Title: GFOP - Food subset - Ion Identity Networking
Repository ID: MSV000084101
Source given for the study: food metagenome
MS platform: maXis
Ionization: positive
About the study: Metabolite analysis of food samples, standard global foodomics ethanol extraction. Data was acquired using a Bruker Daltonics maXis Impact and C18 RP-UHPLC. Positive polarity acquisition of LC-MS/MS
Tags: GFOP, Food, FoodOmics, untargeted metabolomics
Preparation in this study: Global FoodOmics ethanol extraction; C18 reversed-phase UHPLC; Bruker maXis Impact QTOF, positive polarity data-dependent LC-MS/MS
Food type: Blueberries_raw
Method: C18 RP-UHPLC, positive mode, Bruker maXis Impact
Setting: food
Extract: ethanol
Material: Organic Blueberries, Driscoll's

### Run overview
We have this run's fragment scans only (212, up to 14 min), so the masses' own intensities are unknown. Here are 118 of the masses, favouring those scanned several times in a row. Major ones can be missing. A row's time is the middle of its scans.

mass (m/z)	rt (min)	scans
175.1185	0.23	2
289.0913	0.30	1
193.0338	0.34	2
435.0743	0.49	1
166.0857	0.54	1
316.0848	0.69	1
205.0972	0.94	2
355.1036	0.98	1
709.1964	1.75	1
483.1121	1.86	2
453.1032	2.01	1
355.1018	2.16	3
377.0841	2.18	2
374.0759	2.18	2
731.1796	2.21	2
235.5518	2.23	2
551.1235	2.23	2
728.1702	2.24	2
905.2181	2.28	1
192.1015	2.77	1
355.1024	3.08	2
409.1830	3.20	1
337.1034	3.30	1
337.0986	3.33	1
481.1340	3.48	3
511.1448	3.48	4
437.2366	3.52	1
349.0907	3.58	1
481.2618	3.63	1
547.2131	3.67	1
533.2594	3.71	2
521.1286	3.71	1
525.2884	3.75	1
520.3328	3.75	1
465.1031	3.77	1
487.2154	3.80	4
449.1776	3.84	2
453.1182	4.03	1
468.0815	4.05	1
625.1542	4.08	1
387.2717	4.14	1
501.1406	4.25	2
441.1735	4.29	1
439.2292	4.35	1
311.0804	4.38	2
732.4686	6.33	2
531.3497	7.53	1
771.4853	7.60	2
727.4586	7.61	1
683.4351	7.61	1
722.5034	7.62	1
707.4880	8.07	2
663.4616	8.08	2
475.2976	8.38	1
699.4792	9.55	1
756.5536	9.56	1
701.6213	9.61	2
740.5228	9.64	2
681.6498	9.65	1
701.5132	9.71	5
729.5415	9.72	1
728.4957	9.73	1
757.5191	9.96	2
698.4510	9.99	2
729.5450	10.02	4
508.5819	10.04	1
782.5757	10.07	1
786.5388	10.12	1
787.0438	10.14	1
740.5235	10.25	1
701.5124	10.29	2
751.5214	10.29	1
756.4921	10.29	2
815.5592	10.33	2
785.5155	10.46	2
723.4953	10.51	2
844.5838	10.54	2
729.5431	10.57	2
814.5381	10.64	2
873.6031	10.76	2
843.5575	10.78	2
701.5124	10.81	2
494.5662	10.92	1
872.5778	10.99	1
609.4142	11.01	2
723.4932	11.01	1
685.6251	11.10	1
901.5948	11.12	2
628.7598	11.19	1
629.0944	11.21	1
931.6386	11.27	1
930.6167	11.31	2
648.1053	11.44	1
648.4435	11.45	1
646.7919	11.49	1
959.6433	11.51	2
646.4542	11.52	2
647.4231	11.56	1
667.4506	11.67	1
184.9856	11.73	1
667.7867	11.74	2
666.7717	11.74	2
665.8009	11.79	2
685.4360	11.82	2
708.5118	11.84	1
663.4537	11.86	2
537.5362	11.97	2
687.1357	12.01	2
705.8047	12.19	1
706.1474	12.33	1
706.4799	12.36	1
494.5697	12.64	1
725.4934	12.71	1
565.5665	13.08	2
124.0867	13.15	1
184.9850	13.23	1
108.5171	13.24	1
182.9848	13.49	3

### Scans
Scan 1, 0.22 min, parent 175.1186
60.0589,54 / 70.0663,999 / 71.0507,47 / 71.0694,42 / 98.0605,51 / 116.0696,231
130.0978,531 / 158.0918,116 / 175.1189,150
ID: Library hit: Arginine; C6H14N4O2; [M+H]+; N=C(N)NCCCC(N)C(=O)O. Belongs to Organic acids and derivatives / Carboxylic acids and derivatives.
Fragment ions: 116.0696 C5H10NO2+ from *CCCC(N)C(=O)O; 130.0978 C5H12N3O+; 158.0918 C6H12N3O2+; 175.1189 precursor

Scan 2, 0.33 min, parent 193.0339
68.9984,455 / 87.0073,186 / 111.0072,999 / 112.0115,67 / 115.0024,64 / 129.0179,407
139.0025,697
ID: Level 2: Citric acid | C6H8O7 | [M+H]+ | O=C(O)CC(O)(CC(=O)O)C(=O)O.
Fragment ions: 87.0073 C3H3O3+; 111.0072 C5H3O3+; 115.0024 C4H3O4+; 129.0179 C5H5O4+

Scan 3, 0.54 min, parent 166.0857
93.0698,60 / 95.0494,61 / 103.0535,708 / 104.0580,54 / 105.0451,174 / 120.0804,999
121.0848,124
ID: [M+H]+ of Phenylalanine (C9H11NO2); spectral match. OC(=O)C(N)Cc1ccccc1. (Carboxylic acids and derivatives).
Fragment ions: 93.0698 C7H9+ from *Cc1ccccc1; 95.0494 C6H7O+; 103.0535 C8H7+; 120.0804 C8H10N+ phenylalanine immonium

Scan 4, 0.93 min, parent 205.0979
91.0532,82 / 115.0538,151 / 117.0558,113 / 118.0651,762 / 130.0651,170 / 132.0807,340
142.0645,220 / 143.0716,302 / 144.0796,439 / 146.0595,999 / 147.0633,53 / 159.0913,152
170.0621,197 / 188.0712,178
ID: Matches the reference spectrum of Tryptophan. Formula C11H12N2O2, ion [M+H]+, structure C(c1c[nH]c2ccccc12)C(N)C(=O)O.
Fragment ions: 91.0532 C7H7+; 115.0538 C9H7+; 118.0651 C8H8N+ from *c1c[nH]c2ccccc12; 130.0651 C9H8N+ indolylmethyl (quinolinium); 132.0807 C9H10N+ from *Cc1c[nH]c2ccccc12; 142.0645 C10H8N+; 144.0796 C10H10N+; 146.0595 C9H8NO+; 159.0913 C10H11N2+ tryptophan immonium; 188.0712 C11H10NO2+

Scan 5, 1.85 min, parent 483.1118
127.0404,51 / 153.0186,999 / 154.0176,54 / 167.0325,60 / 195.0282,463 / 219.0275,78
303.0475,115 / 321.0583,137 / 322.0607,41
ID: [M+H]+ of C21H22O13; a weak lead is O=C1c2c(O)cc(O)cc2OC(c2cc(O)c(O)c(OC3OC(CO)C(O)C(O)C3O)c2)C1O or something close to it. Estimated probability 0.50. Likely class: Flavonoids.
Fragment ions: 153.0186 C7H5O4+; 167.0325 C8H7O4+; 195.0282 C9H7O5+; 219.0275 C11H7O5+; 303.0475 C15H11O7+; 321.0583 C15H13O8+

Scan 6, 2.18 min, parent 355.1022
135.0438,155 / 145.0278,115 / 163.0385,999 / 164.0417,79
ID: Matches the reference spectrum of Chlorogenic Acid. Formula C16H18O9, ion [M+H]+, structure O=C(C=Cc1ccc(O)c(O)c1)OC1CC(O)(C(=O)O)CC(O)C1O. Could also be Cryptochlorogenic acid (O=C(C=Cc1ccc(O)c(O)c1)OC1C(O)CC(O)(C(=O)O)CC1O).
Fragment ions: 135.0438 C8H7O2+; 145.0278 C9H5O2+; 163.0385 C9H7O3+

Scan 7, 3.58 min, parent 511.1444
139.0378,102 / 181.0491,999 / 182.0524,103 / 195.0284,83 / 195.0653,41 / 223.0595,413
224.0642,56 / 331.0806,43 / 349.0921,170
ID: Likely formula C23H26O13 ([M+H]+, ion C23H27O13+). Estimated probability 0.99.
Fragment ions: 139.0378 C7H7O3+; 181.0491 C9H9O4+; 195.0284 C9H7O5+; 195.0653 C10H11O4+; 223.0595 C11H11O5+; 331.0806 C17H15O7+; 349.0921 C17H17O8+
Structure candidates for C23H26O13 [M+H]+, most likely first: COc1cc(C(=O)C(=Cc2c(O)cc(O)cc2O)OC2OC(CO)C(O)C(O)C2O)cc(OC)c1O, p=10%; not listed, p=90%

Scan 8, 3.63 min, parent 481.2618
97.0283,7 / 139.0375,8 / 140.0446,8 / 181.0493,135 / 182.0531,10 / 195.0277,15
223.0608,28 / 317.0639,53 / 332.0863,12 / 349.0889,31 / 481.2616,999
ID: [M+Na]+ of C20H42O11; best candidate, uncertain: decaethylene glycol, OCCOCCOCCOCCOCCOCCOCCOCCOCCOCCO. This ion alone may not settle the call. Estimated probability 0.64.
Fragment ions: 97.0283 C5H5O2+; 181.0493 C9H9O4+; 195.0277 C9H7O5+; 223.0608 C11H11O5+; 481.2616 precursor

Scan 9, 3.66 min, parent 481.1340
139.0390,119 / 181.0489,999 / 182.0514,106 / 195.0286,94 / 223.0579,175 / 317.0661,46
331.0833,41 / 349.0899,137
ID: Likely formula C22H24O12 ([M+H]+, ion C22H25O12+). Estimated probability 0.99.
Fragment ions: 139.0390 C7H7O3+; 181.0489 C9H9O4+; 195.0286 C9H7O5+; 317.0661 C16H13O7+; 349.0899 C17H17O8+

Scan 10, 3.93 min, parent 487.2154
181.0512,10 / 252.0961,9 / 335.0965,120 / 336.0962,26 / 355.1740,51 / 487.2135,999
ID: Likely formula C21H36O11 ([M+Na]+, ion C21H36NaO11+). Estimated probability 0.97.
Fragment ions: 335.0965 C13H19O10+; 487.2135 precursor

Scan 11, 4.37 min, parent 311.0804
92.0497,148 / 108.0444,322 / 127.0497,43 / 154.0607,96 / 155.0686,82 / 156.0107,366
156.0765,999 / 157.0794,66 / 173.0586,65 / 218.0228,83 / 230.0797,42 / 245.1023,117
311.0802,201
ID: Likely Sulfadimethoxine, COc1cc(NS(=O)(=O)c2ccc(N)cc2)nc(OC)n1 (C12H14N4O4S, [M+H]+). Estimated probability 0.79. Likely class: Benzene and substituted derivatives.
Fragment ions: 92.0497 C6H6N+ from *c1ccc(N)cc1; 108.0444 C6H6NO+; 127.0497 C5H7N2O2+; 154.0607 C6H8N3O2+ from *Nc1cc(OC)nc(OC)n1; 156.0107 C6H6NO2S+ from *S(=O)(=O)c1ccc(N)cc1; 156.0765 C6H10N3O2+ from *Nc1cc(OC)nc(OC)n1; 218.0228 C6H8N3O4S+ from *S(=O)(=O)Nc1cc(OC)nc(OC)n1; 245.1023 C12H13N4O2+; 311.0802 precursor
Structure candidates for C12H14N4O4S [M+H]+, most likely first: Sulfadimethoxine, COc1cc(NS(=O)(=O)c2ccc(N)cc2)nc(OC)n1, p=79%; sulphamoprine, COc1cc(OC)nc(NS(=O)(=O)c2ccc(N)cc2)n1, p=9%; Sulfadoxine, COc1ncnc(NS(=O)(=O)c2ccc(N)cc2)c1OC, p=5%; not listed, p=7%

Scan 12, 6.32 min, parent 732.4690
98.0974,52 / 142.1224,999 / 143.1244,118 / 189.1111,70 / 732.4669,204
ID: [M+H]+ of C41H65NO10; a weak lead is Spinosyn A, CCC1CCCC(OC2CCC(N(C)C)C(C)O2)C(C)C(=O)C2=CC3C(C=CC4CC(OC5OC(C)C(OC)C(OC)C5OC)CC43)C2CC(=O)O1 or something close to it. Estimated probability 0.52.
Fragment ions: 142.1224 C8H16NO+; 189.1111 C9H17O4+; 732.4669 precursor

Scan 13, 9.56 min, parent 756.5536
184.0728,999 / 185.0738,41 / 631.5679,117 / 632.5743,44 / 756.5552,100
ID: Lipid: PC 34:3 (C42H78NO8P, [M+H]+). Sum composition; the individual chains are not resolved.
Fragment ions: 184.0728 C5H15NO4P+; 631.5679 C41H75O4+; 756.5552 precursor

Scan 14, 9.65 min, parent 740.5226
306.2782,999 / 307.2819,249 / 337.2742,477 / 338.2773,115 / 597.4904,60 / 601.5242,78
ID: LNAPE 18:2/N-18:2, CCCCCC=CCC=CCCCCCCCC(=O)NCCOP(=O)(O)OCC(O)COC(=O)CCCCCCCC=CCC=CCCCCC or a close isomer (C41H74NO8P, [M+H]+). Estimated probability 0.96. Likely class: Glycerophospholipids.
Fragment ions: 306.2782 C20H36NO+; 337.2742 C21H37O3+
Structure candidates for C41H74NO8P [M+H]+, most likely first: LNAPE 18:2/N-18:2, CCCCCC=CCC=CCCCCCCCC(=O)NCCOP(=O)(O)OCC(O)COC(=O)CCCCCCCC=CCC=CCCCCC, p=48%; not listed, p=52%

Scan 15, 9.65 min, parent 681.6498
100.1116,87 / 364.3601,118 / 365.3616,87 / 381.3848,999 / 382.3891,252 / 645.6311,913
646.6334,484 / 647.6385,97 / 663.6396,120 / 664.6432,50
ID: [M+H]+ of C42H84N2O4; a weak lead is CCCCCCC(O)CCCCCCCCCCC(=O)NCCCCCCNC(=O)CCCCCCCCCCC(O)CCCCCC or something close to it. Estimated probability 0.51. Likely class: Fatty Acyls.
Fragment ions: 100.1116 C6H14N+; 381.3848 C24H49N2O+; 645.6311 C42H81N2O2+; 663.6396 C42H83N2O3+

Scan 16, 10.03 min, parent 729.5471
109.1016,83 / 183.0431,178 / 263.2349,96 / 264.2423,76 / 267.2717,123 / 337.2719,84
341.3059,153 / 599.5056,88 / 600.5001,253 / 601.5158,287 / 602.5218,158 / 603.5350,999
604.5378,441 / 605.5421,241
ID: [M+H]+ of C41H77O8P; a weak lead is CCCCCC=CCC=CCCCCCCCC(=O)OC(COC(=O)CCCCCCCCCCCCCCCCC)COP(=O)(O)OCC or something close to it. Estimated probability 0.63.
Fragment ions: 109.1016 C8H13+; 183.0431 C12H7O2+; 263.2349 C18H31O+; 337.2719 C21H37O3+; 341.3059 C21H41O3+; 599.5056 C39H67O4+; 601.5158 C39H69O4+; 602.5218 C39H70O4+•; 603.5350 C39H71O4+

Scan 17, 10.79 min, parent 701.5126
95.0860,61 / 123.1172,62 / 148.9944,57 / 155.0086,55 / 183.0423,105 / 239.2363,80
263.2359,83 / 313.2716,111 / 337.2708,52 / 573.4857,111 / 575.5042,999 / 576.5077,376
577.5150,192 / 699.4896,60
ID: [M+H]+ of C39H73O8P; a weak lead is 1-palmitoyl-2-linoleoyl-glycero-3-phosphoethanol, CCCCCC=CCC=CCCCCCCCC(=O)OC(COC(=O)CCCCCCCCCCCCCCC)COP(=O)(O)OCC or something close to it. Estimated probability 0.54. Likely class: Glycerophospholipids.
Fragment ions: 95.0860 C7H11+; 123.1172 C9H15+; 183.0423 C5H12O5P+; 239.2363 C16H31O+; 263.2359 C18H31O+; 313.2716 C19H37O3+; 573.4857 C37H65O4+; 575.5042 C37H67O4+; 577.5150 C37H69O4+

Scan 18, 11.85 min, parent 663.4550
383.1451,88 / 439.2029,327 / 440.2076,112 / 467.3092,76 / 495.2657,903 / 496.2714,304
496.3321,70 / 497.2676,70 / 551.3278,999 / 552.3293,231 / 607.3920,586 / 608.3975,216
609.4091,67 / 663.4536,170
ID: Tris(2,4-di-tert-butylphenyl)phosphate, C42H63O4P, [M+H]+, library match (level 2). SMILES CC(C)(C)c1ccc(OP(=O)(Oc2ccc(C(C)(C)C)cc2C(C)(C)C)Oc2ccc(C(C)(C)C)cc2C(C)(C)C)c(C(C)(C)C)c1 A positional isomer or stereoisomer could give the same spectrum. Class: Organic phosphoric acids and derivatives.
Fragment ions: 439.2029 C26H32O4P+; 495.2657 C30H40O4P+; 551.3278 C34H48O4P+; 607.3920 C38H56O4P+; 663.4536 precursor

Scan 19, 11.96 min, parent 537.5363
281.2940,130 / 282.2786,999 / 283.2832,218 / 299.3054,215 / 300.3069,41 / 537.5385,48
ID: [M+H]+ of C34H68N2O2; a weak lead is N-[2-(hexadecanoylamino)ethyl]hexadecanamide, CCCCCCCCCCCCCCCC(=O)NCCNC(=O)CCCCCCCCCCCCCCC or something close to it. Estimated probability 0.68. Likely class: Fatty Acyls.
Fragment ions: 281.2940 C18H37N2+; 282.2786 C18H36NO+; 299.3054 C18H39N2O+; 537.5385 precursor

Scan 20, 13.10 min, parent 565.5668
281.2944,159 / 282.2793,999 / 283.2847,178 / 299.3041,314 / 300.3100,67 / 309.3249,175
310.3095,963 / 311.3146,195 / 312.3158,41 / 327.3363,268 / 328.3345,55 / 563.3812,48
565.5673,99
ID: [M+H]+ of C36H72N2O2; probably N-[2-(hexadecanoylamino)ethyl]octadecanamide, CCCCCCCCCCCCCCCCCC(=O)NCCNC(=O)CCCCCCCCCCCCCCC or a near isomer. Estimated probability 0.73. Likely class: Fatty Acyls.
Fragment ions: 281.2944 C18H37N2+; 282.2793 C18H36NO+; 299.3041 C18H39N2O+; 309.3249 C20H41N2+; 310.3095 C20H40NO+; 327.3363 C20H43N2O+; 565.5673 precursor

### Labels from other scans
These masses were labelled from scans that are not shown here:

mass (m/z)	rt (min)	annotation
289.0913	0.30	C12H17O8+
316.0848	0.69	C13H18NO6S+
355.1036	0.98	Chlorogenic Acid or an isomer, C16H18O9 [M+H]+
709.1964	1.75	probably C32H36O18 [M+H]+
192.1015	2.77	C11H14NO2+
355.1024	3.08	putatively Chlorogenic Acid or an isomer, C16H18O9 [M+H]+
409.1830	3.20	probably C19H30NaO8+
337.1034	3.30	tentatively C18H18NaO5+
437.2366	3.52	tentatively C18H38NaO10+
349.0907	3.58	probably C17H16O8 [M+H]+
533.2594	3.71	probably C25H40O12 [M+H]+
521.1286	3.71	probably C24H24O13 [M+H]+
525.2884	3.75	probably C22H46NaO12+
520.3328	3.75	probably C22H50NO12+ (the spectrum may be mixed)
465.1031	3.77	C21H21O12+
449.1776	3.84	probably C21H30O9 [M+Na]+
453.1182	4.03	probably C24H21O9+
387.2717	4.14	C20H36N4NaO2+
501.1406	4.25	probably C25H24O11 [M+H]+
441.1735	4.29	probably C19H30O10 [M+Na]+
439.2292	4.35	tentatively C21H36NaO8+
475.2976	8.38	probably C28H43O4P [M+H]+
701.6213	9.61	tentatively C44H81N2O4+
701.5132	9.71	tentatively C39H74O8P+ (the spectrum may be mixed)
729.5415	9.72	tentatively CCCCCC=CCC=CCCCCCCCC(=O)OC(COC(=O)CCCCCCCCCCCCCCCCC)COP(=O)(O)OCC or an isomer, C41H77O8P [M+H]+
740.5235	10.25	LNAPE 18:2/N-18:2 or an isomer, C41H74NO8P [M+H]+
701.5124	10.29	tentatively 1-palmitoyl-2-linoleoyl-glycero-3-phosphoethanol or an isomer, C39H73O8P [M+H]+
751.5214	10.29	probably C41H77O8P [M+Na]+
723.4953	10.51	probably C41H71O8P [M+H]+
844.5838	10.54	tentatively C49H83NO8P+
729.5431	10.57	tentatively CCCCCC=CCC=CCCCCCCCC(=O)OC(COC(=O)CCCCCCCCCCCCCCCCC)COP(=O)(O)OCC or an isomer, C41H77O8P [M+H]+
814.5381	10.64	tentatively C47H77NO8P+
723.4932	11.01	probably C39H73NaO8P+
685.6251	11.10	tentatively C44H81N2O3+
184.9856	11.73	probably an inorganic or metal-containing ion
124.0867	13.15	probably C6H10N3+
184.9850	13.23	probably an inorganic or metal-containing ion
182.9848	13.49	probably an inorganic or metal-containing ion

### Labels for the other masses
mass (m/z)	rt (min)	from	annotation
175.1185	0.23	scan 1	putatively Arginine, C6H14N4O2 [M+H]+
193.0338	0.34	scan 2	putatively Citric acid, C6H8O7 [M+H]+
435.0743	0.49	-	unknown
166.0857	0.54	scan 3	putatively Phenylalanine, C9H11NO2 [M+H]+
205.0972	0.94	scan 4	putatively Tryptophan, C11H12N2O2 [M+H]+
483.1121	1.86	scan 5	tentatively O=C1c2c(O)cc(O)cc2OC(c2cc(O)c(O)c(OC3OC(CO)C(O)C(O)C3O)c2)C1O or an isomer, C21H22O13 [M+H]+
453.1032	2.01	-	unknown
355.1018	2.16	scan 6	putatively Chlorogenic Acid or an isomer, C16H18O9 [M+H]+
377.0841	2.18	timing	probably [M+Na]+ of the molecule that gives 355.1018 (putatively Chlorogenic Acid or an isomer)
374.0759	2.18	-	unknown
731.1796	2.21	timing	probably [2M+Na]+ of the molecule that gives 355.1018 (putatively Chlorogenic Acid or an isomer)
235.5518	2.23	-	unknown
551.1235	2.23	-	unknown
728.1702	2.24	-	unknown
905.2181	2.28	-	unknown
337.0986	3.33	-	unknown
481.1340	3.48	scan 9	probably C22H24O12 [M+H]+
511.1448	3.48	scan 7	probably C23H26O13 [M+H]+
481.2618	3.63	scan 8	tentatively decaethylene glycol, C20H42O11 [M+Na]+, usually a lab contaminant
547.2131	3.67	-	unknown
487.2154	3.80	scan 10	probably C21H36O11 [M+Na]+
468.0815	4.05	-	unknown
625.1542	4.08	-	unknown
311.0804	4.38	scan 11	likely Sulfadimethoxine, C12H14N4O4S [M+H]+, often an added standard
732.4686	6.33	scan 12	tentatively Spinosyn A or an isomer, C41H65NO10 [M+H]+
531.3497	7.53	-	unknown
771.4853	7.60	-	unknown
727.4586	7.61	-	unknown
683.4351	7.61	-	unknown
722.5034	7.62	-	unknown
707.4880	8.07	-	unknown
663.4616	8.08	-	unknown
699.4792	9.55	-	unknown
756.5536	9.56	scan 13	PC 34:3, C42H78NO8P [M+H]+
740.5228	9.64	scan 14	LNAPE 18:2/N-18:2 or an isomer, C41H74NO8P [M+H]+
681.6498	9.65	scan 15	tentatively CCCCCCC(O)CCCCCCCCCCC(=O)NCCCCCCNC(=O)CCCCCCCCCCC(O)CCCCCC or an isomer, C42H84N2O4 [M+H]+, usually a lab contaminant
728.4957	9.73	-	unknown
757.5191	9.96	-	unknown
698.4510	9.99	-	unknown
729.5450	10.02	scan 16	tentatively CCCCCC=CCC=CCCCCCCCC(=O)OC(COC(=O)CCCCCCCCCCCCCCCCC)COP(=O)(O)OCC or an isomer, C41H77O8P [M+H]+
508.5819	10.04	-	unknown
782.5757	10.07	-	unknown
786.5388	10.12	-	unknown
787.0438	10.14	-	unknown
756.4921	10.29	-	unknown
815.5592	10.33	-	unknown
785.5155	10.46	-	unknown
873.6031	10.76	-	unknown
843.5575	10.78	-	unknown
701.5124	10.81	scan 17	tentatively 1-palmitoyl-2-linoleoyl-glycero-3-phosphoethanol or an isomer, C39H73O8P [M+H]+
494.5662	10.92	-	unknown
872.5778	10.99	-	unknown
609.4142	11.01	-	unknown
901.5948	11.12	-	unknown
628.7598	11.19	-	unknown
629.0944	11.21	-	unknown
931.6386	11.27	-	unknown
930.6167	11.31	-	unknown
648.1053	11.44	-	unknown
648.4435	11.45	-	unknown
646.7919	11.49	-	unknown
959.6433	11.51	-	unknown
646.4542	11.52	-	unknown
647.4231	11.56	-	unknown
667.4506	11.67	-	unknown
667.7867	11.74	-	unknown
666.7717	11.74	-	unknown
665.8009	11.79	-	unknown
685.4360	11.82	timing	probably [M+Na]+ of the molecule that gives 663.4537 (putatively Tris(2,4-di-tert-butylphenyl)phosphate), usually a lab contaminant
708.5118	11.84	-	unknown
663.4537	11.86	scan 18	putatively Tris(2,4-di-tert-butylphenyl)phosphate, C42H63O4P [M+H]+, usually a lab contaminant
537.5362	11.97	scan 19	tentatively N-[2-(hexadecanoylamino)ethyl]hexadecanamide or an isomer, C34H68N2O2 [M+H]+, usually a lab contaminant
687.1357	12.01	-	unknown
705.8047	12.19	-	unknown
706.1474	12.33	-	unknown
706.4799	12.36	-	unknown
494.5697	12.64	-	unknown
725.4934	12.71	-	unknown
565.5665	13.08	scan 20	likely N-[2-(hexadecanoylamino)ethyl]octadecanamide or an isomer, C36H72N2O2 [M+H]+, usually a lab contaminant
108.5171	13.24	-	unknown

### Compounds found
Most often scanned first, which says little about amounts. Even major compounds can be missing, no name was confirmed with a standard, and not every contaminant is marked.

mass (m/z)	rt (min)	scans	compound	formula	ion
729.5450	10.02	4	tentatively CCCCCC=CCC=CCCCCCCCC(=O)OC(COC(=O)CCCCCCCCCCCCCCCCC)COP(=O)(O)OCC or an isomer	C41H77O8P	[M+H]+
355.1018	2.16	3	putatively Chlorogenic Acid or an isomer	C16H18O9	[M+H]+
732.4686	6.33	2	tentatively Spinosyn A or an isomer	C41H65NO10	[M+H]+
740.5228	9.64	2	LNAPE 18:2/N-18:2 or an isomer	C41H74NO8P	[M+H]+
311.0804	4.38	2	likely Sulfadimethoxine, often an added standard	C12H14N4O4S	[M+H]+
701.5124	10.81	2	tentatively 1-palmitoyl-2-linoleoyl-glycero-3-phosphoethanol or an isomer	C39H73O8P	[M+H]+
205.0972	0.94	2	putatively Tryptophan	C11H12N2O2	[M+H]+
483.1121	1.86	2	tentatively O=C1c2c(O)cc(O)cc2OC(c2cc(O)c(O)c(OC3OC(CO)C(O)C(O)C3O)c2)C1O or an isomer	C21H22O13	[M+H]+
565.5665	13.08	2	likely N-[2-(hexadecanoylamino)ethyl]octadecanamide or an isomer, usually a lab contaminant	C36H72N2O2	[M+H]+
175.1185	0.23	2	putatively Arginine	C6H14N4O2	[M+H]+
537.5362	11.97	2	tentatively N-[2-(hexadecanoylamino)ethyl]hexadecanamide or an isomer, usually a lab contaminant	C34H68N2O2	[M+H]+
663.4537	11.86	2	putatively Tris(2,4-di-tert-butylphenyl)phosphate, usually a lab contaminant	C42H63O4P	[M+H]+
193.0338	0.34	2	putatively Citric acid	C6H8O7	[M+H]+
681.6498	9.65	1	tentatively CCCCCCC(O)CCCCCCCCCCC(=O)NCCCCCCNC(=O)CCCCCCCCCCC(O)CCCCCC or an isomer, usually a lab contaminant	C42H84N2O4	[M+H]+
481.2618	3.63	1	tentatively decaethylene glycol, usually a lab contaminant	C20H42O11	[M+Na]+
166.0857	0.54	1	putatively Phenylalanine	C9H11NO2	[M+H]+
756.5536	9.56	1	PC 34:3	C42H78NO8P	[M+H]+